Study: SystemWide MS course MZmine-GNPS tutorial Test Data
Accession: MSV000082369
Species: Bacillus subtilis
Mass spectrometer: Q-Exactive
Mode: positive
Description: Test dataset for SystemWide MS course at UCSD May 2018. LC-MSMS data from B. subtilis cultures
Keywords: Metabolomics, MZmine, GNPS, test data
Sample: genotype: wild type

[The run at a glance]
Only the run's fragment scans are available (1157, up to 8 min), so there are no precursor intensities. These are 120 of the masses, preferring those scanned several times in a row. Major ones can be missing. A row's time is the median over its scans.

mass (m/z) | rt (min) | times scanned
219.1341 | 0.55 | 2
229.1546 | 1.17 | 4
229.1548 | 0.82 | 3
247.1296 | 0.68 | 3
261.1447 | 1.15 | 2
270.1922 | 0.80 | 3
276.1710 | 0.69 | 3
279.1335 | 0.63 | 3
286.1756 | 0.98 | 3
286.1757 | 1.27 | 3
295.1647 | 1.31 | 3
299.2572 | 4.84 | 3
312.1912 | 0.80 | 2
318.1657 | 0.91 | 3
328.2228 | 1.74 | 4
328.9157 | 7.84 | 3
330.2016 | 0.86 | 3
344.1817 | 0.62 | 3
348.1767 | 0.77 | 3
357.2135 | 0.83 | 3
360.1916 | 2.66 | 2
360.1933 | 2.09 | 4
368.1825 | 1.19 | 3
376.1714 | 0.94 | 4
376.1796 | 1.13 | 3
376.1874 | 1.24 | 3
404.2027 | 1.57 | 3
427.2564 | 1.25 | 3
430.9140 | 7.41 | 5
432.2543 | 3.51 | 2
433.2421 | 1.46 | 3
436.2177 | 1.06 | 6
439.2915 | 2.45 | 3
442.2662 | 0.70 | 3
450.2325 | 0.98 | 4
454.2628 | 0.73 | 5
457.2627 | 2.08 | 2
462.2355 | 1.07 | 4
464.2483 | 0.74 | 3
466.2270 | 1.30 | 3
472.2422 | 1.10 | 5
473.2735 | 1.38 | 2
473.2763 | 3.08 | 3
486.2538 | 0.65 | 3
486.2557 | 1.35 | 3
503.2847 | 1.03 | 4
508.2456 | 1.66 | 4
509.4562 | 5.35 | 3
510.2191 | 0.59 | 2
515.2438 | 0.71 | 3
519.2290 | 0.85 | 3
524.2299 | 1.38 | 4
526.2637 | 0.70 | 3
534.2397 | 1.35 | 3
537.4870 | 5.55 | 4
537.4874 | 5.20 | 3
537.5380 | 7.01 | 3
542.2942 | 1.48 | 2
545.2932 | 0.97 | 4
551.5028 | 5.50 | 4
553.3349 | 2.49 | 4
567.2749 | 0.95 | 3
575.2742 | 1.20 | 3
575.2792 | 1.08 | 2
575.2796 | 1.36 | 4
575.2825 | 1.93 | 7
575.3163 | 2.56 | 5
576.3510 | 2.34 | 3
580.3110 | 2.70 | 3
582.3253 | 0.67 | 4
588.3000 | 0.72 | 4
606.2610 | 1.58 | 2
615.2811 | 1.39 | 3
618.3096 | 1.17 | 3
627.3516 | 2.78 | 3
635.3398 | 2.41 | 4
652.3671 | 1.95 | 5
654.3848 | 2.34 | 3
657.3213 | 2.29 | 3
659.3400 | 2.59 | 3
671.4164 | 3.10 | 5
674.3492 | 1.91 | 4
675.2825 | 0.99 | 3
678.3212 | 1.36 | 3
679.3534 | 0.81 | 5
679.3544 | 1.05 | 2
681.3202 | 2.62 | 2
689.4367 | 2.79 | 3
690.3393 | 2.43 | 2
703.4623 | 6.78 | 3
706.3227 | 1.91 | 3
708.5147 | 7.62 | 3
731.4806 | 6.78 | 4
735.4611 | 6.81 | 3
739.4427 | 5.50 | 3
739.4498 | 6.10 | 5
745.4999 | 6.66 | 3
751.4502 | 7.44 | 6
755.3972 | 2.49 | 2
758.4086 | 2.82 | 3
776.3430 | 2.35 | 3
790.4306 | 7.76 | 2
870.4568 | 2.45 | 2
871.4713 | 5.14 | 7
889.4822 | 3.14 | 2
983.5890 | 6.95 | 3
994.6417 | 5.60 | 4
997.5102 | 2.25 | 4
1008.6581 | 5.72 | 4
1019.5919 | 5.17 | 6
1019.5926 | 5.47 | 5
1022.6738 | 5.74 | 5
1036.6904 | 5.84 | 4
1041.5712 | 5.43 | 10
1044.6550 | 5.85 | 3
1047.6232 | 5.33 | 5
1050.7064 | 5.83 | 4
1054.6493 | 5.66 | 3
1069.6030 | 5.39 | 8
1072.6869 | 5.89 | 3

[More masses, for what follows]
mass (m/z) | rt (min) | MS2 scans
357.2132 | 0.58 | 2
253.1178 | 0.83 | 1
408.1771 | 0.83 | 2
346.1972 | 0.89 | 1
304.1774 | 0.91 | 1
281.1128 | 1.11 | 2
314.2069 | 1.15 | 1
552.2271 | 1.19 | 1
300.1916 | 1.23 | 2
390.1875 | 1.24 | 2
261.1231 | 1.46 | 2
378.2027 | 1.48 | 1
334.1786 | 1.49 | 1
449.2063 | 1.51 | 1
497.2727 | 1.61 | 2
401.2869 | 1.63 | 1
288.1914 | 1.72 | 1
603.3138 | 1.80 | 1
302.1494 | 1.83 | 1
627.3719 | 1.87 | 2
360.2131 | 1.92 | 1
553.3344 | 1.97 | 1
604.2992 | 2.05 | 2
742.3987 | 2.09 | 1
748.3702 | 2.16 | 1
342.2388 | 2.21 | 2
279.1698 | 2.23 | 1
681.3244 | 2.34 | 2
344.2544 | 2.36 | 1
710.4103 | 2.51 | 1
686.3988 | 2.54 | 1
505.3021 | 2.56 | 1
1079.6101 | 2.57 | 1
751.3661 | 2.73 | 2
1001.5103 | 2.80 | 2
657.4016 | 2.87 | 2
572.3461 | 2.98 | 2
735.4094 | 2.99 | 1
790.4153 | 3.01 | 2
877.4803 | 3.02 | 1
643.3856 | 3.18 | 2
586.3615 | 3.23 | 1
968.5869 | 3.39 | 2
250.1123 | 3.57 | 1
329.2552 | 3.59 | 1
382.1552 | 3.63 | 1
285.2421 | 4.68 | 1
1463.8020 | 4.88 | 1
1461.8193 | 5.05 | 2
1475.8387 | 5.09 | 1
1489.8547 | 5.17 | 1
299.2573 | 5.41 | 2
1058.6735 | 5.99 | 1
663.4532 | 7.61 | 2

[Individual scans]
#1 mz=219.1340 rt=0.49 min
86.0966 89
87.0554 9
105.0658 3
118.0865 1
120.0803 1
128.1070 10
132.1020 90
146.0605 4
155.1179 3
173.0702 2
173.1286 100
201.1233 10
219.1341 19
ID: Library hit: Serylleucine; C9H18N2O4; [M+H]+; CC(C)CC(NC(=O)C(N)CO)C(=O)O. Regioisomers cannot be ruled out by MS2.
Annotated peaks: 219.1341 = precursor; 201.1233 = C9H17N2O3+ loss of H2O; 173.1286 = C8H17N2O2+ loss of CH2O2; 155.1179 = C8H15N2O+ loss of CH2O2 + H2O; 132.1020 = C6H14NO2+ loss of C3H5NO2; 87.0554 = C3H7N2O+; 86.0966 = C5H12N+

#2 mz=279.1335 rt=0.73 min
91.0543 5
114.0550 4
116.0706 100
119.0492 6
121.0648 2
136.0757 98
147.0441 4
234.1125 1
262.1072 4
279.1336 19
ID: Putatively tyrosyl-proline (C14H18N2O4, [M+H]+): NC(Cc1ccc(O)cc1)C(=O)N1CCCC1C(=O)O.
Annotated peaks: 279.1336 = precursor; 262.1072 = C14H16NO4+ loss of NH3; 234.1125 = C13H16NO3+ loss of CH3NO; 147.0441 = C9H7O2+; 136.0757 = C8H10NO+ tyrosine immonium; 121.0648 = C8H9O+; 119.0492 = C8H7O+; 116.0706 = C5H10NO2+ (*N1CCCC1C(=O)O); 114.0550 = C5H8NO2+ (*N1CCCC1C(=O)O); 91.0543 = C7H7+ benzyl/tropylium

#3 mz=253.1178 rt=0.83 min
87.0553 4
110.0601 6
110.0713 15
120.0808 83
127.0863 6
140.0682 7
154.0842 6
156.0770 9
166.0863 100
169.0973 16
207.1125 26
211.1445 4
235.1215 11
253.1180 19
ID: Tentatively Ser-phe, NC(CO)C(=O)NC(Cc1ccccc1)C(=O)O or a related isomer (C12H16N2O4, [M+H]+). Likely class: Carboxylic acids and derivatives.
Annotated peaks: 253.1180 = precursor; 207.1125 = C11H15N2O2+ loss of CH2O2; 169.0973 = C8H13N2O2+ loss of C4H4O2; 166.0863 = C9H12NO2+ loss of C3H5NO2; 127.0863 = C6H11N2O+; 120.0808 = C8H10N+; 110.0601 = C6H8NO+; 87.0553 = C3H7N2O+

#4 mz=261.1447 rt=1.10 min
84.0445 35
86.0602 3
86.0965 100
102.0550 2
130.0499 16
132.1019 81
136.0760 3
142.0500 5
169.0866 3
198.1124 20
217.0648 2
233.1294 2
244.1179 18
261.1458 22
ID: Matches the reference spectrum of gamma-Glutamylleucine. Formula C11H20N2O5, ion [M+H]+, structure CC(C)CC(NC(=O)CCC(N)C(=O)O)C(=O)O. Stereochemistry is not determined.
Annotated peaks: 261.1458 = precursor; 244.1179 = C11H18NO5+ loss of NH3; 198.1124 = C10H16NO3+ loss of CH5NO2; 169.0866 = C9H13O3+ loss of C2H8N2O2; 142.0500 = C6H8NO3+; 132.1019 = C6H14NO2+; 130.0499 = C5H8NO3+; 102.0550 = C4H8NO2+; 86.0965 = C5H12N+; 86.0602 = C4H8NO+; 84.0445 = C4H6NO+

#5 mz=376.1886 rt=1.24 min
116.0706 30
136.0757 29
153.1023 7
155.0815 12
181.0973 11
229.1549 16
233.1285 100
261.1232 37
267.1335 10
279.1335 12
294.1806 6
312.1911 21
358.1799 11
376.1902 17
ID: Tentatively Pro-Tyr-Pro, O=C(NC(Cc1ccc(O)cc1)C(=O)N1CCCC1C(=O)O)C1CCCN1 or a related isomer (C19H25N3O5, [M+H]+).
Annotated peaks: 376.1902 = precursor; 294.1806 = C15H24N3O3+ loss of C4H2O2; 279.1335 = C14H19N2O4+ loss of C5H7NO; 267.1335 = C13H19N2O4+; 261.1232 = C14H17N2O3+; 233.1285 = C13H17N2O2+; 229.1549 = C11H21N2O3+; 181.0973 = C9H13N2O2+; 155.0815 = C7H11N2O2+; 153.1023 = C8H13N2O+; 136.0757 = C8H10NO+; 116.0706 = C5H10NO2+

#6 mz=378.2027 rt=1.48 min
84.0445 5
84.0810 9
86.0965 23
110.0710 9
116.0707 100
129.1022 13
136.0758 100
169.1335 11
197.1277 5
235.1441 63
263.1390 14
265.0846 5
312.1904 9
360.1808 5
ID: Tentatively Val-Tyr-Pro, CC(C)C(N)C(=O)NC(Cc1ccc(O)cc1)C(=O)N1CCCC1C(=O)O or a related isomer (C19H27N3O5, [M+H]+). Likely class: Carboxylic acids and derivatives.
Annotated peaks: 263.1390 = C14H19N2O3+; 235.1441 = C13H19N2O2+; 197.1277 = C10H17N2O2+; 169.1335 = C9H17N2O+; 136.0758 = C8H10NO+; 129.1022 = C6H13N2O+; 116.0707 = C5H10NO2+; 110.0710 = C5H8N3+; 86.0965 = C5H12N+; 84.0810 = C5H10N+; 84.0445 = C4H6NO+
Candidates for C19H27N3O5 [M+H]+, with the chance of each: Val-Tyr-Pro, CC(C)C(N)C(=O)NC(Cc1ccc(O)cc1)C(=O)N1CCCC1C(=O)O: 0.34; Tyr-Val-Pro, CC(C)C(NC(=O)C(N)Cc1ccc(O)cc1)C(=O)N1CCCC1C(=O)O: 0.09; something else: 0.57

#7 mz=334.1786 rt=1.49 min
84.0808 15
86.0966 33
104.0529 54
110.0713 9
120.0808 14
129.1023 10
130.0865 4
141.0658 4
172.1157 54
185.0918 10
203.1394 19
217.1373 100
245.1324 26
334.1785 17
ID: Tentatively Met-Leu-Ala, CSCCC(N)C(=O)NC(CC(C)C)C(=O)NC(C)C(=O)O or a related isomer (C14H27N3O4S, [M+H]+).
Annotated peaks: 334.1785 = precursor; 245.1324 = C11H21N2O2S+ loss of C3H7NO2; 217.1373 = C10H21N2OS+; 203.1394 = C9H19N2O3+; 185.0918 = C8H13N2O3+; 172.1157 = C9H18NS+; 129.1023 = C6H13N2O+; 120.0808 = C8H10N+; 110.0713 = C5H8N3+; 104.0529 = C4H10NS+; 86.0966 = C5H12N+; 84.0808 = C5H10N+
Candidates for C14H27N3O4S [M+H]+, with the chance of each: Met-Leu-Ala, CSCCC(N)C(=O)NC(CC(C)C)C(=O)NC(C)C(=O)O: 0.13; Met-Ile-Ala, CCC(C)C(NC(=O)C(N)CCSC)C(=O)NC(C)C(=O)O: 0.09; something else: 0.78

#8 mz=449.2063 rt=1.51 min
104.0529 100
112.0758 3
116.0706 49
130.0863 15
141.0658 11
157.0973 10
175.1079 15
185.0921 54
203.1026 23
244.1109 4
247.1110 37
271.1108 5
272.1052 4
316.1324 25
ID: Tentatively CSCCC(NC(=O)C(NC(=O)C(N)C(C)O)C(C)O)C(=O)N1CCCC1C(=O)O or a related isomer (C18H32N4O7S, [M+H]+). Likely class: Carboxylic acids and derivatives.
Annotated peaks: 316.1324 = C13H22N3O4S+; 271.1108 = C12H19N2O3S+; 247.1110 = C10H19N2O3S+; 244.1109 = C10H18N3O2S+; 203.1026 = C8H15N2O4+; 185.0921 = C8H13N2O3+; 175.1079 = C7H15N2O3+; 157.0973 = C7H13N2O2+; 141.0658 = C6H9N2O2+; 130.0863 = C6H12NO2+; 116.0706 = C5H10NO2+; 104.0529 = C4H10NS+

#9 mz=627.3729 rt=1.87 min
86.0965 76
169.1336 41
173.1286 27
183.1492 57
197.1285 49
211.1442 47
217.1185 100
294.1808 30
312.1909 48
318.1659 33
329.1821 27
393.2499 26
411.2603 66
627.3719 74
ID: Tentatively CCC(C)C(NC(=O)C1CCCN1C(=O)C(N)C(C)C)C(=O)NC(C(=O)N1CCCC1C(=O)NC(C(=O)O)C(C)O)C(C)O or a related isomer (C29H50N6O9, [M+H]+).
Annotated peaks: 627.3719 = precursor; 318.1659 = C13H24N3O6+; 312.1909 = C15H26N3O4+; 294.1808 = C15H24N3O3+; 217.1185 = C9H17N2O4+; 211.1442 = C11H19N2O2+; 197.1285 = C10H17N2O2+; 183.1492 = C10H19N2O+; 173.1286 = C8H17N2O2+; 169.1336 = C9H17N2O+; 86.0965 = C5H12N+
Candidates for C29H50N6O9 [M+H]+, with the chance of each: CCC(C)C(NC(=O)C1CCCN1C(=O)C(N)C(C)C)C(=O)NC(C(=O)N1CCCC1C(=O)NC(C(=O)O)C(C)O)C(C)O: 0.26; CC(C)CC(NC(=O)C1CCCN1C(=O)C(N)C(C)C)C(=O)NC(C(=O)N1CCCC1C(=O)NC(C(=O)O)C(C)O)C(C)O (in silico): 0.06; something else: 0.68

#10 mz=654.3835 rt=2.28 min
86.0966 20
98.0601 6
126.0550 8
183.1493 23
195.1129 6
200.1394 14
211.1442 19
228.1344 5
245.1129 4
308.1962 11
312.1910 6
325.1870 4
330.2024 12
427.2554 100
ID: Tentatively CCC(C)C(NC(=O)C(N)CC(N)=O)C(=O)N1CCCC1C(=O)N1CCCC1C(=O)NC(CC(C)C)C(=O)NC(C(=O)O)C(C)O or a related isomer (C30H51N7O9, [M+H]+).
Annotated peaks: 427.2554 = C20H35N4O6+; 330.2024 = C15H28N3O5+; 312.1910 = C15H26N3O4+; 308.1962 = C16H26N3O3+; 245.1129 = C10H17N2O5+; 228.1344 = C10H18N3O3+; 211.1442 = C11H19N2O2+; 200.1394 = C9H18N3O2+; 195.1129 = C10H15N2O2+; 183.1493 = C10H19N2O+; 126.0550 = C6H8NO2+; 98.0601 = C5H8NO+; 86.0966 = C5H12N+

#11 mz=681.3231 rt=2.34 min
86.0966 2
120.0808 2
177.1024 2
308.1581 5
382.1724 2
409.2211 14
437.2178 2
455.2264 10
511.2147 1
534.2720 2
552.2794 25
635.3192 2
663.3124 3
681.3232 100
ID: Tentatively CC(NC(=O)C(N)C(C)C)C(=O)N1CCCC1C(=O)NC(Cc1ccccc1)C(=O)N1CCCC1C(=O)NC(CCC(=O)O)C(=O)O or a related isomer (C32H46N6O9, [M+Na]+).
Annotated peaks: 681.3232 = precursor; 663.3124 = C32H44N6NaO8+ loss of H2O; 635.3192 = C31H44N6NaO7+ loss of CH2O2; 552.2794 = C27H39N5NaO6+; 308.1581 = C13H23N3NaO4+; 177.1024 = C10H13N2O+; 120.0808 = C8H10N+; 86.0966 = C5H12N+
Candidates for C32H46N6O9 [M+Na]+, with the chance of each: CC(NC(=O)C(N)C(C)C)C(=O)N1CCCC1C(=O)NC(Cc1ccccc1)C(=O)N1CCCC1C(=O)NC(CCC(=O)O)C(=O)O: 0.35; something else: 0.65

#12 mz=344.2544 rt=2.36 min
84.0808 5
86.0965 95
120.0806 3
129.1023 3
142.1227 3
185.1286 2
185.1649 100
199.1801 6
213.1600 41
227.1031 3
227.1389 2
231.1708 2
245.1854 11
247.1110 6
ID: Tentatively Val-Leu-Ile, CCC(C)C(NC(=O)C(CC(C)C)NC(=O)C(N)C(C)C)C(=O)O or a related isomer (C17H33N3O4, [M+H]+).
Annotated peaks: 245.1854 = C12H25N2O3+ loss of C5H9NO; 213.1600 = C11H21N2O2+; 199.1801 = C11H23N2O+; 185.1649 = C10H21N2O+; 86.0965 = C5H12N+; 84.0808 = C5H10N+

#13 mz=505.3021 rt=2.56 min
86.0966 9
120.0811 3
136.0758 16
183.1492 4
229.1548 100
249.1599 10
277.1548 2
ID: Tentatively CCC(C)C(NC(=O)C1CCCN1C(=O)C(NC(=O)C(N)Cc1ccc(O)cc1)C(C)CC)C(=O)O or a related isomer (C26H40N4O6, [M+H]+). Likely class: Polypeptides.
Annotated peaks: 249.1599 = C14H21N2O2+; 229.1548 = C11H21N2O3+; 136.0758 = C8H10NO+; 86.0966 = C5H12N+
Candidates for C26H40N4O6 [M+H]+, with the chance of each: CCC(C)C(NC(=O)C1CCCN1C(=O)C(NC(=O)C(N)Cc1ccc(O)cc1)C(C)CC)C(=O)O: 0.38; CCC(C)C(NC(=O)C1CCCN1C(=O)C(CC(C)C)NC(=O)C(N)Cc1ccc(O)cc1)C(=O)O (in silico): 0.03; CCC(C)C(NC(=O)C(N)Cc1ccc(O)cc1)C(=O)N1CCCC1C(=O)NC(CC(C)C)C(=O)O (in silico): 0.03; something else: 0.56

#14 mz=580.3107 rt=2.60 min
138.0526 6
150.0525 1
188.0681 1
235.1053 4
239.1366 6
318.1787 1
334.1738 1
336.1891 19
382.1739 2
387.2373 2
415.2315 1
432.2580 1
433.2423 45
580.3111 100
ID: Likely CC(C)C(N)C(=O)NC(C(=O)N1CCCC1C(=O)N1CCCC1C(=O)NC(Cc1ccccc1)C(=O)O)C(C)C or a close isomer (C29H43N5O6, [M+Na]+). Likely class: Polypeptides.
Annotated peaks: 580.3111 = precursor; 433.2423 = C20H34N4NaO5+; 387.2373 = C19H32N4NaO3+; 239.1366 = C10H20N2NaO3+; 235.1053 = C10H16N2NaO3+; 138.0526 = C5H9NNaO2+

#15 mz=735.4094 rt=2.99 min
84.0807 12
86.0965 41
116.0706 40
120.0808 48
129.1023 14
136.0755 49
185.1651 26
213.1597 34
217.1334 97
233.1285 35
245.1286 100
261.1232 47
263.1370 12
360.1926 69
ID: Tentatively CC(C)CC(N)C(=O)NC(C(=O)NC(Cc1ccc(O)cc1)C(=O)N1CCCC1C(=O)NC(Cc1ccccc1)C(=O)N1CCCC1C(=O)O)C(C)C or a related isomer (C39H54N6O8, [M+H]+). Likely class: Polypeptides.
Annotated peaks: 360.1926 = C19H26N3O4+; 261.1232 = C14H17N2O3+; 245.1286 = C14H17N2O2+; 233.1285 = C13H17N2O2+; 217.1334 = C13H17N2O+; 213.1597 = C11H21N2O2+; 185.1651 = C10H21N2O+; 136.0755 = C8H10NO+; 129.1023 = C6H13N2O+; 120.0808 = C8H10N+; 116.0706 = C5H10NO2+; 86.0965 = C5H12N+; 84.0807 = C5H10N+

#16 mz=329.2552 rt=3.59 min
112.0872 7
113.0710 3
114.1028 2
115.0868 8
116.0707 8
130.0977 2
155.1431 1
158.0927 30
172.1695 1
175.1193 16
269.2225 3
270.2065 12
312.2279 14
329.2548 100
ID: C16H32N4O3, seen as [M+H]+. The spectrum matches C10:0 N-Acyl Arginine, CCCCCCCCCC(=O)NC(CCCN=C(N)N)C(=O)O (MSI level 2).
Annotated peaks: 329.2548 = precursor; 312.2279 = C16H30N3O3+ loss of NH3; 270.2065 = C15H28NO3+ (*CCCC(NC(=O)CCCCCCCCC)C(=O)O); 269.2225 = C15H29N2O2+ loss of CH4N2O; 175.1193 = C6H15N4O2+ (*NC(CCCN=C(N)N)C(=O)O); 172.1695 = C10H22NO+ (*NC(=O)CCCCCCCCC); 158.0927 = C6H12N3O2+ (*C(CCCN=C(N)N)C(=O)O); 155.1431 = C10H19O+ (*C(=O)CCCCCCCCC); 130.0977 = C5H12N3O+; 116.0707 = C5H10NO2+; 115.0868 = C5H11N2O+; 114.1028 = C5H12N3+; 113.0710 = C5H9N2O+; 112.0872 = C5H10N3+

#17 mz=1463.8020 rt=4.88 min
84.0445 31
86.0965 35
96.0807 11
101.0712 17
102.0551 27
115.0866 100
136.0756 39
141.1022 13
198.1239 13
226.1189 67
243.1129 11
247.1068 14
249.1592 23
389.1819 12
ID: Tentatively CCCCCCCCCCCC(C)CC(O)C(=O)NC(CCC(=O)O)C(=O)NC(CCCN)C(=O)NC1Cc2ccc(cc2)OC(=O)C(C(C)CC)NC(=O)C(Cc2ccc(O)cc2)NC(=O)C(CCC(N)=O)NC(=O)C2CCCN2C(=O)C(C)NC(=O)C(CCC(=O)O)NC(=O)C(C(C)O)NC1=O or a related isomer (C72H110N12O20, [M+H]+). Likely class: Peptidomimetics.
Annotated peaks: 249.1592 = C14H21N2O2+; 243.1129 = C14H15N2O2+; 226.1189 = C10H16N3O3+; 198.1239 = C9H16N3O2+; 141.1022 = C7H13N2O+; 136.0756 = C8H10NO+; 115.0866 = C5H11N2O+; 102.0551 = C4H8NO2+; 101.0712 = C4H9N2O+; 96.0807 = C6H10N+; 86.0965 = C5H12N+; 84.0445 = C4H6NO+

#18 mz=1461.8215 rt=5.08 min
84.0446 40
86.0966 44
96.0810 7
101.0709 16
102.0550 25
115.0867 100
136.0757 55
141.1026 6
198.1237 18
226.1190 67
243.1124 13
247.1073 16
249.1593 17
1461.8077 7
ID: Tentatively CCC(C)C1NC(=O)C(Cc2ccc(O)cc2)NC(=O)C(CCC(N)=O)NC(=O)C2CCCN2C(=O)C(C(C)C)NC(=O)C(CCC(=O)O)NC(=O)C(C(C)O)NC(=O)C(NC(=O)C(CCCN)NC(=O)C(CCC(=O)O)NC(=O)CCCCCCCCCCCC(C)C)Cc2ccc(cc2)OC1=O or a related isomer (C73H112N12O19, [M+H]+). Likely class: Peptidomimetics.
Annotated peaks: 1461.8077 = precursor; 249.1593 = C14H21N2O2+; 247.1073 = C13H15N2O3+; 243.1124 = C14H15N2O2+; 226.1190 = C10H16N3O3+; 198.1237 = C9H16N3O2+; 141.1026 = C7H13N2O+; 136.0757 = C8H10NO+; 115.0867 = C5H11N2O+; 102.0550 = C4H8NO2+; 101.0709 = C4H9N2O+; 96.0810 = C6H10N+; 86.0966 = C5H12N+; 84.0446 = C4H6NO+

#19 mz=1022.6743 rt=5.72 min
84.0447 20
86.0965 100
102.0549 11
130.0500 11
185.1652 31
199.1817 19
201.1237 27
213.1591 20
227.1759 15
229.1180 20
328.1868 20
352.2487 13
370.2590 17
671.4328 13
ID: Level 3: C52H91N7O13 | [M+H]+ | Surfactin B or isomer | CC(C)CCCCCCCCC1CC(=O)NC(CCC(=O)O)C(=O)NC(CC(C)C)C(=O)NC(CC(C)C)C(=O)NC(C(C)C)C(=O)NC(CC(=O)O)C(=O)NC(CC(C)C)C(=O)NC(CC(C)C)C(=O)O1 Chain, branch and double-bond positions are not determined. Compound class: Organic acids and derivatives > Peptidomimetics.
Annotated peaks: 229.1180 = C10H17N2O4+; 227.1759 = C12H23N2O2+; 213.1591 = C11H21N2O2+; 201.1237 = C9H17N2O3+; 185.1652 = C10H21N2O+; 130.0500 = C5H8NO3+; 102.0549 = C4H8NO2+; 86.0965 = C5H12N+; 84.0447 = C4H6NO+

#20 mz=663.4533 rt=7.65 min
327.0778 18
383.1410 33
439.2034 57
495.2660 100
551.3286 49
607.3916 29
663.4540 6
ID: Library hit: Tris(2,4-di-tert-butylphenyl)phosphate; C42H63O4P; [M+H]+; CC(C)(C)c1ccc(OP(=O)(Oc2ccc(C(C)(C)C)cc2C(C)(C)C)Oc2ccc(C(C)(C)C)cc2C(C)(C)C)c(C(C)(C)C)c1.
Annotated peaks: 663.4540 = precursor; 607.3916 = C38H56O4P+ loss of C4H8; 551.3286 = C34H48O4P+; 495.2660 = C30H40O4P+; 439.2034 = C26H32O4P+; 383.1410 = C22H24O4P+

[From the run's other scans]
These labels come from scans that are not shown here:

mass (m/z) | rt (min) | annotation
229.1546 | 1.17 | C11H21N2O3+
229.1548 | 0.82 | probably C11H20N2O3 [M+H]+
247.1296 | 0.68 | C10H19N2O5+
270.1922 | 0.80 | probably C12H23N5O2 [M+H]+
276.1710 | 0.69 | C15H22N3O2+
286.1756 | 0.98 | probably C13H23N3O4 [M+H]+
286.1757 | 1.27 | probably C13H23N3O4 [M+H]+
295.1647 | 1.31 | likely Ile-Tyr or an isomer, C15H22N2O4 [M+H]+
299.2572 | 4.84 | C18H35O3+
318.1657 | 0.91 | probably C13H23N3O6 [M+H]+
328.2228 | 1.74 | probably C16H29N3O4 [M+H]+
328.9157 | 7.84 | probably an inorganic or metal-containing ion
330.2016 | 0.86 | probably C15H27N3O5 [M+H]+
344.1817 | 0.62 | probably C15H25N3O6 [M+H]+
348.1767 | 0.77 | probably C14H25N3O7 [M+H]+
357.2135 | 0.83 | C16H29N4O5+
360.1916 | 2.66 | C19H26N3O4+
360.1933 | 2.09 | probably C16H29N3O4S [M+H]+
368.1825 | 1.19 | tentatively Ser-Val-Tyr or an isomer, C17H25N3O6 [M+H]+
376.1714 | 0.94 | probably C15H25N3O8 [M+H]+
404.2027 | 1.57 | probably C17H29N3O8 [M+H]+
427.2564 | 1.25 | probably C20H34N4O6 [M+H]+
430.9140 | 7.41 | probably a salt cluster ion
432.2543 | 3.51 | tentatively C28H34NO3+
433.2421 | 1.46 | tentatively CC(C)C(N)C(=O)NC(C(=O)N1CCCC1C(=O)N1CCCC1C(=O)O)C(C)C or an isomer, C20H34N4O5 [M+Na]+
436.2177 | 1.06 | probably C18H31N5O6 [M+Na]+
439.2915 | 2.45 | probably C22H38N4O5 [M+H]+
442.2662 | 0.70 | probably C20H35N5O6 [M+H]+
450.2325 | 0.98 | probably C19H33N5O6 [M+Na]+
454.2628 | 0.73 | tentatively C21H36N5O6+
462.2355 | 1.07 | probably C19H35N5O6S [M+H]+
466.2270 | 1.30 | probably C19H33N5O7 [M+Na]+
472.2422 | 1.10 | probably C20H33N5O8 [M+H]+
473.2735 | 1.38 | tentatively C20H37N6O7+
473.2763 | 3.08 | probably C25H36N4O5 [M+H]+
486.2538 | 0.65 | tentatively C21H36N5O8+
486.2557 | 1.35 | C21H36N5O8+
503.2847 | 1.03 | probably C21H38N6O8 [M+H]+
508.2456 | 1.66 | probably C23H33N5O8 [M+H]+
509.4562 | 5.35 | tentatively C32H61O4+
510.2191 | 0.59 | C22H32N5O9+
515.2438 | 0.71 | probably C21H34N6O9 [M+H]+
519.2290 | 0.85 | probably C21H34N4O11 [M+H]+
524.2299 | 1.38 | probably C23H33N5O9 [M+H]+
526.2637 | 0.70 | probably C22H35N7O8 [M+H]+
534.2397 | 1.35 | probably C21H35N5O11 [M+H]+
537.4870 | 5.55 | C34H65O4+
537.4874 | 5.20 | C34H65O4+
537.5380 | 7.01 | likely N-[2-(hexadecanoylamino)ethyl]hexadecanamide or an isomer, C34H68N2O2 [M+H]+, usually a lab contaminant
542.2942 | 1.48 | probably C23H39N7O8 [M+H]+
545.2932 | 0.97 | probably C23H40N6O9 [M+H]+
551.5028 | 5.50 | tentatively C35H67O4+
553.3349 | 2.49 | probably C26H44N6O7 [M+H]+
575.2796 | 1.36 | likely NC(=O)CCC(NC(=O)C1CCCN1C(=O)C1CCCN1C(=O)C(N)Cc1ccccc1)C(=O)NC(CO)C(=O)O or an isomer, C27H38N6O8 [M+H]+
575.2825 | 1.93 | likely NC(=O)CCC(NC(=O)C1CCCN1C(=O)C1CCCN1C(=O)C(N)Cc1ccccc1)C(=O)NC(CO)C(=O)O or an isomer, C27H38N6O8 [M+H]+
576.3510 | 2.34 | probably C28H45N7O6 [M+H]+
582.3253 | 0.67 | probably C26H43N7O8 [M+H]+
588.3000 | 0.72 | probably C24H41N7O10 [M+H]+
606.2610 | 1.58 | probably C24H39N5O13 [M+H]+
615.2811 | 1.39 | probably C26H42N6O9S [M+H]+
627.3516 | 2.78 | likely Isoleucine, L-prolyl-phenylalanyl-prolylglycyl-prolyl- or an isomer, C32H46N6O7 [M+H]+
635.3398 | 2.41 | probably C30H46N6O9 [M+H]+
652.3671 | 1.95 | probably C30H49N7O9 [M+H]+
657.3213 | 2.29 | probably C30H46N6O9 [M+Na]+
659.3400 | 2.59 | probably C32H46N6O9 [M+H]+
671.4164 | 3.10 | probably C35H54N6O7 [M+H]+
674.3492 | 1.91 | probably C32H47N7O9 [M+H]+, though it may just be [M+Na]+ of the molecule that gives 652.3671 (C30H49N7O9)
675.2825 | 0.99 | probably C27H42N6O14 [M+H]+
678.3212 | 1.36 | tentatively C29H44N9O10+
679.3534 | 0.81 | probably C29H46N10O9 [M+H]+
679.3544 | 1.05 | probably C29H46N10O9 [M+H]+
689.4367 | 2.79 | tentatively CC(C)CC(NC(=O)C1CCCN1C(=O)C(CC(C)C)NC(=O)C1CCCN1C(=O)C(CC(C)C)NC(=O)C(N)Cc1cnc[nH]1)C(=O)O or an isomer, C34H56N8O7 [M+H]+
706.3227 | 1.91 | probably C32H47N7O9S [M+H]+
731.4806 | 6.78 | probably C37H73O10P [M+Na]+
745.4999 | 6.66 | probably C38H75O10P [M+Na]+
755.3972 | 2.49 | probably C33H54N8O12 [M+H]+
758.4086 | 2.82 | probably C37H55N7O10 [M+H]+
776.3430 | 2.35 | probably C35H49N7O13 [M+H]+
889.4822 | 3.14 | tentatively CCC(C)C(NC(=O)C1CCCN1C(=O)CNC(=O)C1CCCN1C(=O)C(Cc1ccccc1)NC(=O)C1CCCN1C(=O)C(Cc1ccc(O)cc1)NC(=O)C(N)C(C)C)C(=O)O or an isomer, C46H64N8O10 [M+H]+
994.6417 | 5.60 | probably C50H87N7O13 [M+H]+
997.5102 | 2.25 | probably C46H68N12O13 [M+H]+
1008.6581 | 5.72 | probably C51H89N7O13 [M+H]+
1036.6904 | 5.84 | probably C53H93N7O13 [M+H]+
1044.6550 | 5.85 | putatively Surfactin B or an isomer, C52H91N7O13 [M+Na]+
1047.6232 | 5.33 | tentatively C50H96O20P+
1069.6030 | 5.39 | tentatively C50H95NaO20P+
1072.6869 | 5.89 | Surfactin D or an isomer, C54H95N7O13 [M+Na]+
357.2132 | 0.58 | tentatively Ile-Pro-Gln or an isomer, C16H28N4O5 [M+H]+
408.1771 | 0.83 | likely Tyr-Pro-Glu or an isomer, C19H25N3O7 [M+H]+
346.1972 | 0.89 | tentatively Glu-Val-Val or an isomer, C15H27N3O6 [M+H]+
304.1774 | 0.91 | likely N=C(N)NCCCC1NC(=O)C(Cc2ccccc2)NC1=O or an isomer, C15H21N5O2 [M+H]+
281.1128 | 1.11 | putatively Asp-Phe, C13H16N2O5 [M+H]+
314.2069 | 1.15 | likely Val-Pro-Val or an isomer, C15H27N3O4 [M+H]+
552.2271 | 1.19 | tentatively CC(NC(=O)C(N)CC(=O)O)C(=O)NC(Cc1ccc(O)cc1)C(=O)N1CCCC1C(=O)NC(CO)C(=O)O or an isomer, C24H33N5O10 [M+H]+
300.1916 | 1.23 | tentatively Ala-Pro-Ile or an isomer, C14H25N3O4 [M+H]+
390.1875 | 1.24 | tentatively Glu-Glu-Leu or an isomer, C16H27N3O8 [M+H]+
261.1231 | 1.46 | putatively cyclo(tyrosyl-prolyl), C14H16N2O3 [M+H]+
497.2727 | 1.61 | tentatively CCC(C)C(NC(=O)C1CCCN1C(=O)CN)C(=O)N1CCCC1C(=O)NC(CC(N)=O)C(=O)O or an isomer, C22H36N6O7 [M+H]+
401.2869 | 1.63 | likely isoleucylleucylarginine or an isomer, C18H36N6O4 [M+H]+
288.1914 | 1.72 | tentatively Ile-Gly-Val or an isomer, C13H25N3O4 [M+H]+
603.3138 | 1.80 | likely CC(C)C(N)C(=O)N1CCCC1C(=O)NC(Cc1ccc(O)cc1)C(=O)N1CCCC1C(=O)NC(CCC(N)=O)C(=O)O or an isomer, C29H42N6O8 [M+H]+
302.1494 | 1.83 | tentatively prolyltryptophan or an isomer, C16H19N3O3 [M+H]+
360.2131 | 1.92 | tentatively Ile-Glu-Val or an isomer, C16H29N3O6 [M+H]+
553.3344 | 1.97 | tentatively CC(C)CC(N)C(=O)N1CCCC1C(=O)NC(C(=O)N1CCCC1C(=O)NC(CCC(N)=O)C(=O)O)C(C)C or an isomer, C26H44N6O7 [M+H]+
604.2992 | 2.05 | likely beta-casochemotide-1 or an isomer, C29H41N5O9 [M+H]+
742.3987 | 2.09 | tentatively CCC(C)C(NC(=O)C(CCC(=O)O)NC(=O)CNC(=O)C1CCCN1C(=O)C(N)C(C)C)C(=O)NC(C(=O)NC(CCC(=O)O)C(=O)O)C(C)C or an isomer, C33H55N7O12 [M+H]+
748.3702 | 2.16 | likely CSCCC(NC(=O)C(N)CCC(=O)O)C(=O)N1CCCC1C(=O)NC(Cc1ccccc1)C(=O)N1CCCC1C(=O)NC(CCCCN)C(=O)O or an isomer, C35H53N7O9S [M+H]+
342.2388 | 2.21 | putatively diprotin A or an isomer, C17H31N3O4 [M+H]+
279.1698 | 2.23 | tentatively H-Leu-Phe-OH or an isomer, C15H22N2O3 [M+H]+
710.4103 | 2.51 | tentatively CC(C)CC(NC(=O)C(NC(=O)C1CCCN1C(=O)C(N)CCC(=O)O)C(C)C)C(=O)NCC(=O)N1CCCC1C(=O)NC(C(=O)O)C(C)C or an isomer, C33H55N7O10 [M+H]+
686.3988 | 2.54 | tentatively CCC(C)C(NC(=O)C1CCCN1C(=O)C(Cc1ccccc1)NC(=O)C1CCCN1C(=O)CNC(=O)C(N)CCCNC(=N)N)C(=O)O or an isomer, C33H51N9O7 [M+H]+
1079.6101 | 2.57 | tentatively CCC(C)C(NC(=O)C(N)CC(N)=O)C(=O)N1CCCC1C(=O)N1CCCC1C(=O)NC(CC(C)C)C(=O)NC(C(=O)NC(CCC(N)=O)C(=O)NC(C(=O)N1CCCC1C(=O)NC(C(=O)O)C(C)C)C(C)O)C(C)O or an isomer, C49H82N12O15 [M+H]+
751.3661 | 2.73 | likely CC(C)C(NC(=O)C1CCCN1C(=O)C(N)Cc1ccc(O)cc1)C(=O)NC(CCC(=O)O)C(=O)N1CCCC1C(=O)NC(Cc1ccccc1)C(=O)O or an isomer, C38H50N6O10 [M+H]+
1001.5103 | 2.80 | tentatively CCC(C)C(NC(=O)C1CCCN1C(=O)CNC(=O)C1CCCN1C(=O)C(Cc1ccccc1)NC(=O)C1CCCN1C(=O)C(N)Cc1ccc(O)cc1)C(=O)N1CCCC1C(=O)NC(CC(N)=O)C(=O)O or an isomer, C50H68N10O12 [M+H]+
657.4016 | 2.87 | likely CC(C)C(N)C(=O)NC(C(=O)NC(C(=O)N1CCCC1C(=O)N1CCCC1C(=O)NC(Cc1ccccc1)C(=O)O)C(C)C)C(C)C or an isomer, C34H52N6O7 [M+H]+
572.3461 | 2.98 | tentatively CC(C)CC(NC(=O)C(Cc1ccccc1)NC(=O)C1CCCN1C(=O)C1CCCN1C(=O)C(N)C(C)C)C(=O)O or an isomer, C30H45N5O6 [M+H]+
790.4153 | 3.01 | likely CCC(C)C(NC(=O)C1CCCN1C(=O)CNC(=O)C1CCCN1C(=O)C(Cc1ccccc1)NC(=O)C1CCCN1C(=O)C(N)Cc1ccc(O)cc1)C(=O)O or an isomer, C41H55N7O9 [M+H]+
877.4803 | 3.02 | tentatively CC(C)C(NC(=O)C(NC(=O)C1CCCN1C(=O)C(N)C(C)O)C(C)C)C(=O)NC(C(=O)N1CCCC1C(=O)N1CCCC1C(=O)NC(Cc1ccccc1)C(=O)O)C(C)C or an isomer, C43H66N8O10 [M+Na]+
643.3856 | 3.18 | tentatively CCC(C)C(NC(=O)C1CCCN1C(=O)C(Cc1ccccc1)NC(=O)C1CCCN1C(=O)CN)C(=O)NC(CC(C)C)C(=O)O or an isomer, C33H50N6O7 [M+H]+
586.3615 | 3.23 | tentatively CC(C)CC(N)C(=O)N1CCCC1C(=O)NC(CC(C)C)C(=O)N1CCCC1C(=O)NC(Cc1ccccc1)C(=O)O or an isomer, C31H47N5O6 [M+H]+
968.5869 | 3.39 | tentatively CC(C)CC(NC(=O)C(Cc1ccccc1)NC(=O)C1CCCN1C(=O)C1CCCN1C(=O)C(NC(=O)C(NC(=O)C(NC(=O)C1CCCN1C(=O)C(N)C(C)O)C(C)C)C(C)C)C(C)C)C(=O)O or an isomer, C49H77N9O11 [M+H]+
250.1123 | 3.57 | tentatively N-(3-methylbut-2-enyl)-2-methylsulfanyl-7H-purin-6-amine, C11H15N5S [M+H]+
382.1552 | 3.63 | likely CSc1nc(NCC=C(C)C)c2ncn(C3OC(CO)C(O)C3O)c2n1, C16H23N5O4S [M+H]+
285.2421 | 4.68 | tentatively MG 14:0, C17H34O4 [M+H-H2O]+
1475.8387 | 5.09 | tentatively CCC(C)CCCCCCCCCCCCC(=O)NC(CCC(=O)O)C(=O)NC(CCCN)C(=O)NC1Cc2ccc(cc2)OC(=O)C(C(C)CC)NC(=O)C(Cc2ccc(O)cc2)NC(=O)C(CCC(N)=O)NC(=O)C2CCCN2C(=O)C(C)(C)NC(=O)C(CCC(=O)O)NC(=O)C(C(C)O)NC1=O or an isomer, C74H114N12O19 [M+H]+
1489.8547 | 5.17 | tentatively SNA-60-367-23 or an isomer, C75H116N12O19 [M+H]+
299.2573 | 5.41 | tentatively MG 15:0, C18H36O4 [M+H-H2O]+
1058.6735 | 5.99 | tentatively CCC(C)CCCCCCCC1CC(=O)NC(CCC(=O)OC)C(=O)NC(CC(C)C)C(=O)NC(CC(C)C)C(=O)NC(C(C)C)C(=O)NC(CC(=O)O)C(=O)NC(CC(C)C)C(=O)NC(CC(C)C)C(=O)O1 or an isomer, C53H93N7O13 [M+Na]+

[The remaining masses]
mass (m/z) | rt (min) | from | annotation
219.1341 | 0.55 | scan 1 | putatively Serylleucine or an isomer, C9H18N2O4 [M+H]+
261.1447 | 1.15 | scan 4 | putatively gamma-Glutamylleucine or an isomer, C11H20N2O5 [M+H]+
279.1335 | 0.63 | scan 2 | putatively tyrosyl-proline, C14H18N2O4 [M+H]+
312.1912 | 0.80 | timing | probably [M+H-H2O]+ of the molecule that gives 330.2016 (C15H27N3O5)
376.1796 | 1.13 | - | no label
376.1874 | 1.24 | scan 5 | tentatively Pro-Tyr-Pro or an isomer, C19H25N3O5 [M+H]+
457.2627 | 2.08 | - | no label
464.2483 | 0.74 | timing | probably [M+Na]+ of the molecule that gives 442.2662 (C20H35N5O6)
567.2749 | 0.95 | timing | probably [M+Na]+ of the molecule that gives 545.2932 (C23H40N6O9)
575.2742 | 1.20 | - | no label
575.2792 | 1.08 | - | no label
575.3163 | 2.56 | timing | probably [M+Na]+ of the molecule that gives 553.3349 (C26H44N6O7)
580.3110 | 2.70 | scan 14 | likely CC(C)C(N)C(=O)NC(C(=O)N1CCCC1C(=O)N1CCCC1C(=O)NC(Cc1ccccc1)C(=O)O)C(C)C or an isomer, C29H43N5O6 [M+Na]+
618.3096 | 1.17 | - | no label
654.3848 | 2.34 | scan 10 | tentatively CCC(C)C(NC(=O)C(N)CC(N)=O)C(=O)N1CCCC1C(=O)N1CCCC1C(=O)NC(CC(C)C)C(=O)NC(C(=O)O)C(C)O or an isomer, C30H51N7O9 [M+H]+
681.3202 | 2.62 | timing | probably [M+Na]+ of the molecule that gives 659.3400 (C32H46N6O9)
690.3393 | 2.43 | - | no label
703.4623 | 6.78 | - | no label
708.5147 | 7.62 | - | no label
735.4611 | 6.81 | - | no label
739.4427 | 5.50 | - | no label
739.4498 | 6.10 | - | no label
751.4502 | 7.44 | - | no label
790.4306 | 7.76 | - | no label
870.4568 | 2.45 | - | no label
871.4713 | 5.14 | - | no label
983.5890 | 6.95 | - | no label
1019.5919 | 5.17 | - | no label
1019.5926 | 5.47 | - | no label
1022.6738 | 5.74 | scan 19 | tentatively Surfactin B or an isomer, C52H91N7O13 [M+H]+
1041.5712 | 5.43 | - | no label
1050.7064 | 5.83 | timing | probably [M+H]+ of the molecule that gives 1072.6869 (Surfactin D or an isomer)
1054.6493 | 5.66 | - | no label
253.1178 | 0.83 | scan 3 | tentatively Ser-phe or an isomer, C12H16N2O4 [M+H]+
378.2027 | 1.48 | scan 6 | tentatively Val-Tyr-Pro or an isomer, C19H27N3O5 [M+H]+
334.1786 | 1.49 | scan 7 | tentatively Met-Leu-Ala or an isomer, C14H27N3O4S [M+H]+
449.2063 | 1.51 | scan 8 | tentatively CSCCC(NC(=O)C(NC(=O)C(N)C(C)O)C(C)O)C(=O)N1CCCC1C(=O)O or an isomer, C18H32N4O7S [M+H]+
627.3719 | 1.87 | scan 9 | tentatively CCC(C)C(NC(=O)C1CCCN1C(=O)C(N)C(C)C)C(=O)NC(C(=O)N1CCCC1C(=O)NC(C(=O)O)C(C)O)C(C)O or an isomer, C29H50N6O9 [M+H]+
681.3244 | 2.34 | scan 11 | tentatively CC(NC(=O)C(N)C(C)C)C(=O)N1CCCC1C(=O)NC(Cc1ccccc1)C(=O)N1CCCC1C(=O)NC(CCC(=O)O)C(=O)O or an isomer, C32H46N6O9 [M+Na]+
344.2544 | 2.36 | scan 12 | tentatively Val-Leu-Ile or an isomer, C17H33N3O4 [M+H]+
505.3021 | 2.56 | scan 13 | tentatively CCC(C)C(NC(=O)C1CCCN1C(=O)C(NC(=O)C(N)Cc1ccc(O)cc1)C(C)CC)C(=O)O or an isomer, C26H40N4O6 [M+H]+
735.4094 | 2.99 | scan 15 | tentatively CC(C)CC(N)C(=O)NC(C(=O)NC(Cc1ccc(O)cc1)C(=O)N1CCCC1C(=O)NC(Cc1ccccc1)C(=O)N1CCCC1C(=O)O)C(C)C or an isomer, C39H54N6O8 [M+H]+
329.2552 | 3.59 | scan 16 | putatively C10:0 N-Acyl Arginine, C16H32N4O3 [M+H]+
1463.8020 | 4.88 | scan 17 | tentatively CCCCCCCCCCCC(C)CC(O)C(=O)NC(CCC(=O)O)C(=O)NC(CCCN)C(=O)NC1Cc2ccc(cc2)OC(=O)C(C(C)CC)NC(=O)C(Cc2ccc(O)cc2)NC(=O)C(CCC(N)=O)NC(=O)C2CCCN2C(=O)C(C)NC(=O)C(CCC(=O)O)NC(=O)C(C(C)O)NC1=O or an isomer, C72H110N12O20 [M+H]+
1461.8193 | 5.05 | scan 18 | tentatively CCC(C)C1NC(=O)C(Cc2ccc(O)cc2)NC(=O)C(CCC(N)=O)NC(=O)C2CCCN2C(=O)C(C(C)C)NC(=O)C(CCC(=O)O)NC(=O)C(C(C)O)NC(=O)C(NC(=O)C(CCCN)NC(=O)C(CCC(=O)O)NC(=O)CCCCCCCCCCCC(C)C)Cc2ccc(cc2)OC1=O or an isomer, C73H112N12O19 [M+H]+
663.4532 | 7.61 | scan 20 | putatively Tris(2,4-di-tert-butylphenyl)phosphate, C42H63O4P [M+H]+, usually a lab contaminant

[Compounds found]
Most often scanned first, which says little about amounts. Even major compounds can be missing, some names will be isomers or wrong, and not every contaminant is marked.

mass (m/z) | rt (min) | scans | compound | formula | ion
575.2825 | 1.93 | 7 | likely NC(=O)CCC(NC(=O)C1CCCN1C(=O)C1CCCN1C(=O)C(N)Cc1ccccc1)C(=O)NC(CO)C(=O)O or an isomer | C27H38N6O8 | [M+H]+
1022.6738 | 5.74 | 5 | tentatively Surfactin B or an isomer | C52H91N7O13 | [M+H]+
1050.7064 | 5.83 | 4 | Surfactin D or an isomer | C54H95N7O13 | probably [M+H]+
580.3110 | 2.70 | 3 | likely CC(C)C(N)C(=O)NC(C(=O)N1CCCC1C(=O)N1CCCC1C(=O)NC(Cc1ccccc1)C(=O)O)C(C)C or an isomer | C29H43N5O6 | [M+Na]+
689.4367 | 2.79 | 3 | tentatively CC(C)CC(NC(=O)C1CCCN1C(=O)C(CC(C)C)NC(=O)C1CCCN1C(=O)C(CC(C)C)NC(=O)C(N)Cc1cnc[nH]1)C(=O)O or an isomer | C34H56N8O7 | [M+H]+
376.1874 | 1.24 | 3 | tentatively Pro-Tyr-Pro or an isomer | C19H25N3O5 | [M+H]+
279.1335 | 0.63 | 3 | putatively tyrosyl-proline | C14H18N2O4 | [M+H]+
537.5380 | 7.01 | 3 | likely N-[2-(hexadecanoylamino)ethyl]hexadecanamide or an isomer, usually a lab contaminant | C34H68N2O2 | [M+H]+
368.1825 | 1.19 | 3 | tentatively Ser-Val-Tyr or an isomer | C17H25N3O6 | [M+H]+
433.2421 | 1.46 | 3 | tentatively CC(C)C(N)C(=O)NC(C(=O)N1CCCC1C(=O)N1CCCC1C(=O)O)C(C)C or an isomer | C20H34N4O5 | [M+Na]+
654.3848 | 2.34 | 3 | tentatively CCC(C)C(NC(=O)C(N)CC(N)=O)C(=O)N1CCCC1C(=O)N1CCCC1C(=O)NC(CC(C)C)C(=O)NC(C(=O)O)C(C)O or an isomer | C30H51N7O9 | [M+H]+
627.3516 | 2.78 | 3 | likely Isoleucine, L-prolyl-phenylalanyl-prolylglycyl-prolyl- or an isomer | C32H46N6O7 | [M+H]+
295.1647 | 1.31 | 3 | likely Ile-Tyr or an isomer | C15H22N2O4 | [M+H]+
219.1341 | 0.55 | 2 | putatively Serylleucine or an isomer | C9H18N2O4 | [M+H]+
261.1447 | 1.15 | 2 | putatively gamma-Glutamylleucine or an isomer | C11H20N2O5 | [M+H]+
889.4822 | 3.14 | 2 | tentatively CCC(C)C(NC(=O)C1CCCN1C(=O)CNC(=O)C1CCCN1C(=O)C(Cc1ccccc1)NC(=O)C1CCCN1C(=O)C(Cc1ccc(O)cc1)NC(=O)C(N)C(C)C)C(=O)O or an isomer | C46H64N8O10 | [M+H]+
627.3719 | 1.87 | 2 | tentatively CCC(C)C(NC(=O)C1CCCN1C(=O)C(N)C(C)C)C(=O)NC(C(=O)N1CCCC1C(=O)NC(C(=O)O)C(C)O)C(C)O or an isomer | C29H50N6O9 | [M+H]+
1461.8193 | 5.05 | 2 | tentatively CCC(C)C1NC(=O)C(Cc2ccc(O)cc2)NC(=O)C(CCC(N)=O)NC(=O)C2CCCN2C(=O)C(C(C)C)NC(=O)C(CCC(=O)O)NC(=O)C(C(C)O)NC(=O)C(NC(=O)C(CCCN)NC(=O)C(CCC(=O)O)NC(=O)CCCCCCCCCCCC(C)C)Cc2ccc(cc2)OC1=O or an isomer | C73H112N12O19 | [M+H]+
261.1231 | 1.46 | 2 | putatively cyclo(tyrosyl-prolyl) | C14H16N2O3 | [M+H]+
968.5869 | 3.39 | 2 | tentatively CC(C)CC(NC(=O)C(Cc1ccccc1)NC(=O)C1CCCN1C(=O)C1CCCN1C(=O)C(NC(=O)C(NC(=O)C(NC(=O)C1CCCN1C(=O)C(N)C(C)O)C(C)C)C(C)C)C(C)C)C(=O)O or an isomer | C49H77N9O11 | [M+H]+
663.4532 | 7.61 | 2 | putatively Tris(2,4-di-tert-butylphenyl)phosphate, usually a lab contaminant | C42H63O4P | [M+H]+
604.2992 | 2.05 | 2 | likely beta-casochemotide-1 or an isomer | C29H41N5O9 | [M+H]+
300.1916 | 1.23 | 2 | tentatively Ala-Pro-Ile or an isomer | C14H25N3O4 | [M+H]+
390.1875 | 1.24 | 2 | tentatively Glu-Glu-Leu or an isomer | C16H27N3O8 | [M+H]+
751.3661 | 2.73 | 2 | likely CC(C)C(NC(=O)C1CCCN1C(=O)C(N)Cc1ccc(O)cc1)C(=O)NC(CCC(=O)O)C(=O)N1CCCC1C(=O)NC(Cc1ccccc1)C(=O)O or an isomer | C38H50N6O10 | [M+H]+
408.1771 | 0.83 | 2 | likely Tyr-Pro-Glu or an isomer | C19H25N3O7 | [M+H]+
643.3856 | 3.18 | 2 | tentatively CCC(C)C(NC(=O)C1CCCN1C(=O)C(Cc1ccccc1)NC(=O)C1CCCN1C(=O)CN)C(=O)NC(CC(C)C)C(=O)O or an isomer | C33H50N6O7 | [M+H]+
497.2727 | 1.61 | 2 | tentatively CCC(C)C(NC(=O)C1CCCN1C(=O)CN)C(=O)N1CCCC1C(=O)NC(CC(N)=O)C(=O)O or an isomer | C22H36N6O7 | [M+H]+
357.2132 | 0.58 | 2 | tentatively Ile-Pro-Gln or an isomer | C16H28N4O5 | [M+H]+
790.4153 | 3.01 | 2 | likely CCC(C)C(NC(=O)C1CCCN1C(=O)CNC(=O)C1CCCN1C(=O)C(Cc1ccccc1)NC(=O)C1CCCN1C(=O)C(N)Cc1ccc(O)cc1)C(=O)O or an isomer | C41H55N7O9 | [M+H]+
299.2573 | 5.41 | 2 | tentatively MG 15:0 | C18H36O4 | [M+H-H2O]+
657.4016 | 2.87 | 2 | likely CC(C)C(N)C(=O)NC(C(=O)NC(C(=O)N1CCCC1C(=O)N1CCCC1C(=O)NC(Cc1ccccc1)C(=O)O)C(C)C)C(C)C or an isomer | C34H52N6O7 | [M+H]+
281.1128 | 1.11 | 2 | putatively Asp-Phe | C13H16N2O5 | [M+H]+
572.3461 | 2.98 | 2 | tentatively CC(C)CC(NC(=O)C(Cc1ccccc1)NC(=O)C1CCCN1C(=O)C1CCCN1C(=O)C(N)C(C)C)C(=O)O or an isomer | C30H45N5O6 | [M+H]+
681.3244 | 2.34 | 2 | tentatively CC(NC(=O)C(N)C(C)C)C(=O)N1CCCC1C(=O)NC(Cc1ccccc1)C(=O)N1CCCC1C(=O)NC(CCC(=O)O)C(=O)O or an isomer | C32H46N6O9 | [M+Na]+
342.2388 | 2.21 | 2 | putatively diprotin A or an isomer | C17H31N3O4 | [M+H]+
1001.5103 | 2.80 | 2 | tentatively CCC(C)C(NC(=O)C1CCCN1C(=O)CNC(=O)C1CCCN1C(=O)C(Cc1ccccc1)NC(=O)C1CCCN1C(=O)C(N)Cc1ccc(O)cc1)C(=O)N1CCCC1C(=O)NC(CC(N)=O)C(=O)O or an isomer | C50H68N10O12 | [M+H]+
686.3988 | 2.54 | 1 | tentatively CCC(C)C(NC(=O)C1CCCN1C(=O)C(Cc1ccccc1)NC(=O)C1CCCN1C(=O)CNC(=O)C(N)CCCNC(=N)N)C(=O)O or an isomer | C33H51N9O7 | [M+H]+
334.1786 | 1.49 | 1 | tentatively Met-Leu-Ala or an isomer | C14H27N3O4S | [M+H]+
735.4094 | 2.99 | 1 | tentatively CC(C)CC(N)C(=O)NC(C(=O)NC(Cc1ccc(O)cc1)C(=O)N1CCCC1C(=O)NC(Cc1ccccc1)C(=O)N1CCCC1C(=O)O)C(C)C or an isomer | C39H54N6O8 | [M+H]+
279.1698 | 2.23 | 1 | tentatively H-Leu-Phe-OH or an isomer | C15H22N2O3 | [M+H]+
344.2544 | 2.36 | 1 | tentatively Val-Leu-Ile or an isomer | C17H33N3O4 | [M+H]+
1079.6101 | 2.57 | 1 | tentatively CCC(C)C(NC(=O)C(N)CC(N)=O)C(=O)N1CCCC1C(=O)N1CCCC1C(=O)NC(CC(C)C)C(=O)NC(C(=O)NC(CCC(N)=O)C(=O)NC(C(=O)N1CCCC1C(=O)NC(C(=O)O)C(C)C)C(C)O)C(C)O or an isomer | C49H82N12O15 | [M+H]+
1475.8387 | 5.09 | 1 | tentatively CCC(C)CCCCCCCCCCCCC(=O)NC(CCC(=O)O)C(=O)NC(CCCN)C(=O)NC1Cc2ccc(cc2)OC(=O)C(C(C)CC)NC(=O)C(Cc2ccc(O)cc2)NC(=O)C(CCC(N)=O)NC(=O)C2CCCN2C(=O)C(C)(C)NC(=O)C(CCC(=O)O)NC(=O)C(C(C)O)NC1=O or an isomer | C74H114N12O19 | [M+H]+
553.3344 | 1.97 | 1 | tentatively CC(C)CC(N)C(=O)N1CCCC1C(=O)NC(C(=O)N1CCCC1C(=O)NC(CCC(N)=O)C(=O)O)C(C)C or an isomer | C26H44N6O7 | [M+H]+
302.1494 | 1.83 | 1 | tentatively prolyltryptophan or an isomer | C16H19N3O3 | [M+H]+
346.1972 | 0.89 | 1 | tentatively Glu-Val-Val or an isomer | C15H27N3O6 | [M+H]+
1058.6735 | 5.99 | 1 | tentatively CCC(C)CCCCCCCC1CC(=O)NC(CCC(=O)OC)C(=O)NC(CC(C)C)C(=O)NC(CC(C)C)C(=O)NC(C(C)C)C(=O)NC(CC(=O)O)C(=O)NC(CC(C)C)C(=O)NC(CC(C)C)C(=O)O1 or an isomer | C53H93N7O13 | [M+Na]+
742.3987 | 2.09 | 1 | tentatively CCC(C)C(NC(=O)C(CCC(=O)O)NC(=O)CNC(=O)C1CCCN1C(=O)C(N)C(C)C)C(=O)NC(C(=O)NC(CCC(=O)O)C(=O)O)C(C)C or an isomer | C33H55N7O12 | [M+H]+
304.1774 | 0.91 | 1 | likely N=C(N)NCCCC1NC(=O)C(Cc2ccccc2)NC1=O or an isomer | C15H21N5O2 | [M+H]+
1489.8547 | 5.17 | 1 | tentatively SNA-60-367-23 or an isomer | C75H116N12O19 | [M+H]+
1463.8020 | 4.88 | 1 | tentatively CCCCCCCCCCCC(C)CC(O)C(=O)NC(CCC(=O)O)C(=O)NC(CCCN)C(=O)NC1Cc2ccc(cc2)OC(=O)C(C(C)CC)NC(=O)C(Cc2ccc(O)cc2)NC(=O)C(CCC(N)=O)NC(=O)C2CCCN2C(=O)C(C)NC(=O)C(CCC(=O)O)NC(=O)C(C(C)O)NC1=O or an isomer | C72H110N12O20 | [M+H]+
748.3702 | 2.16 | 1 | likely CSCCC(NC(=O)C(N)CCC(=O)O)C(=O)N1CCCC1C(=O)NC(Cc1ccccc1)C(=O)N1CCCC1C(=O)NC(CCCCN)C(=O)O or an isomer | C35H53N7O9S | [M+H]+
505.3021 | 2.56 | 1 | tentatively CCC(C)C(NC(=O)C1CCCN1C(=O)C(NC(=O)C(N)Cc1ccc(O)cc1)C(C)CC)C(=O)O or an isomer | C26H40N4O6 | [M+H]+
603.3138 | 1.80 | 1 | likely CC(C)C(N)C(=O)N1CCCC1C(=O)NC(Cc1ccc(O)cc1)C(=O)N1CCCC1C(=O)NC(CCC(N)=O)C(=O)O or an isomer | C29H42N6O8 | [M+H]+
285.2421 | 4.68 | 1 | tentatively MG 14:0 | C17H34O4 | [M+H-H2O]+
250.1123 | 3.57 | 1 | tentatively N-(3-methylbut-2-enyl)-2-methylsulfanyl-7H-purin-6-amine | C11H15N5S | [M+H]+
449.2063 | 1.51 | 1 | tentatively CSCCC(NC(=O)C(NC(=O)C(N)C(C)O)C(C)O)C(=O)N1CCCC1C(=O)O or an isomer | C18H32N4O7S | [M+H]+
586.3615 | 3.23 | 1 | tentatively CC(C)CC(N)C(=O)N1CCCC1C(=O)NC(CC(C)C)C(=O)N1CCCC1C(=O)NC(Cc1ccccc1)C(=O)O or an isomer | C31H47N5O6 | [M+H]+
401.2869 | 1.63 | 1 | likely isoleucylleucylarginine or an isomer | C18H36N6O4 | [M+H]+
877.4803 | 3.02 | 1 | tentatively CC(C)C(NC(=O)C(NC(=O)C1CCCN1C(=O)C(N)C(C)O)C(C)C)C(=O)NC(C(=O)N1CCCC1C(=O)N1CCCC1C(=O)NC(Cc1ccccc1)C(=O)O)C(C)C or an isomer | C43H66N8O10 | [M+Na]+
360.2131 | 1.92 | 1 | tentatively Ile-Glu-Val or an isomer | C16H29N3O6 | [M+H]+
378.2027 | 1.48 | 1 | tentatively Val-Tyr-Pro or an isomer | C19H27N3O5 | [M+H]+
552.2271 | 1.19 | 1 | tentatively CC(NC(=O)C(N)CC(=O)O)C(=O)NC(Cc1ccc(O)cc1)C(=O)N1CCCC1C(=O)NC(CO)C(=O)O or an isomer | C24H33N5O10 | [M+H]+
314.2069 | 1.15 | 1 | likely Val-Pro-Val or an isomer | C15H27N3O4 | [M+H]+
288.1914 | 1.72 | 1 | tentatively Ile-Gly-Val or an isomer | C13H25N3O4 | [M+H]+
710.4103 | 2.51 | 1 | tentatively CC(C)CC(NC(=O)C(NC(=O)C1CCCN1C(=O)C(N)CCC(=O)O)C(C)C)C(=O)NCC(=O)N1CCCC1C(=O)NC(C(=O)O)C(C)C or an isomer | C33H55N7O10 | [M+H]+
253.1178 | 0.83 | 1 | tentatively Ser-phe or an isomer | C12H16N2O4 | [M+H]+
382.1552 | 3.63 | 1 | likely CSc1nc(NCC=C(C)C)c2ncn(C3OC(CO)C(O)C3O)c2n1 | C16H23N5O4S | [M+H]+
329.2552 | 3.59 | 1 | putatively C10:0 N-Acyl Arginine | C16H32N4O3 | [M+H]+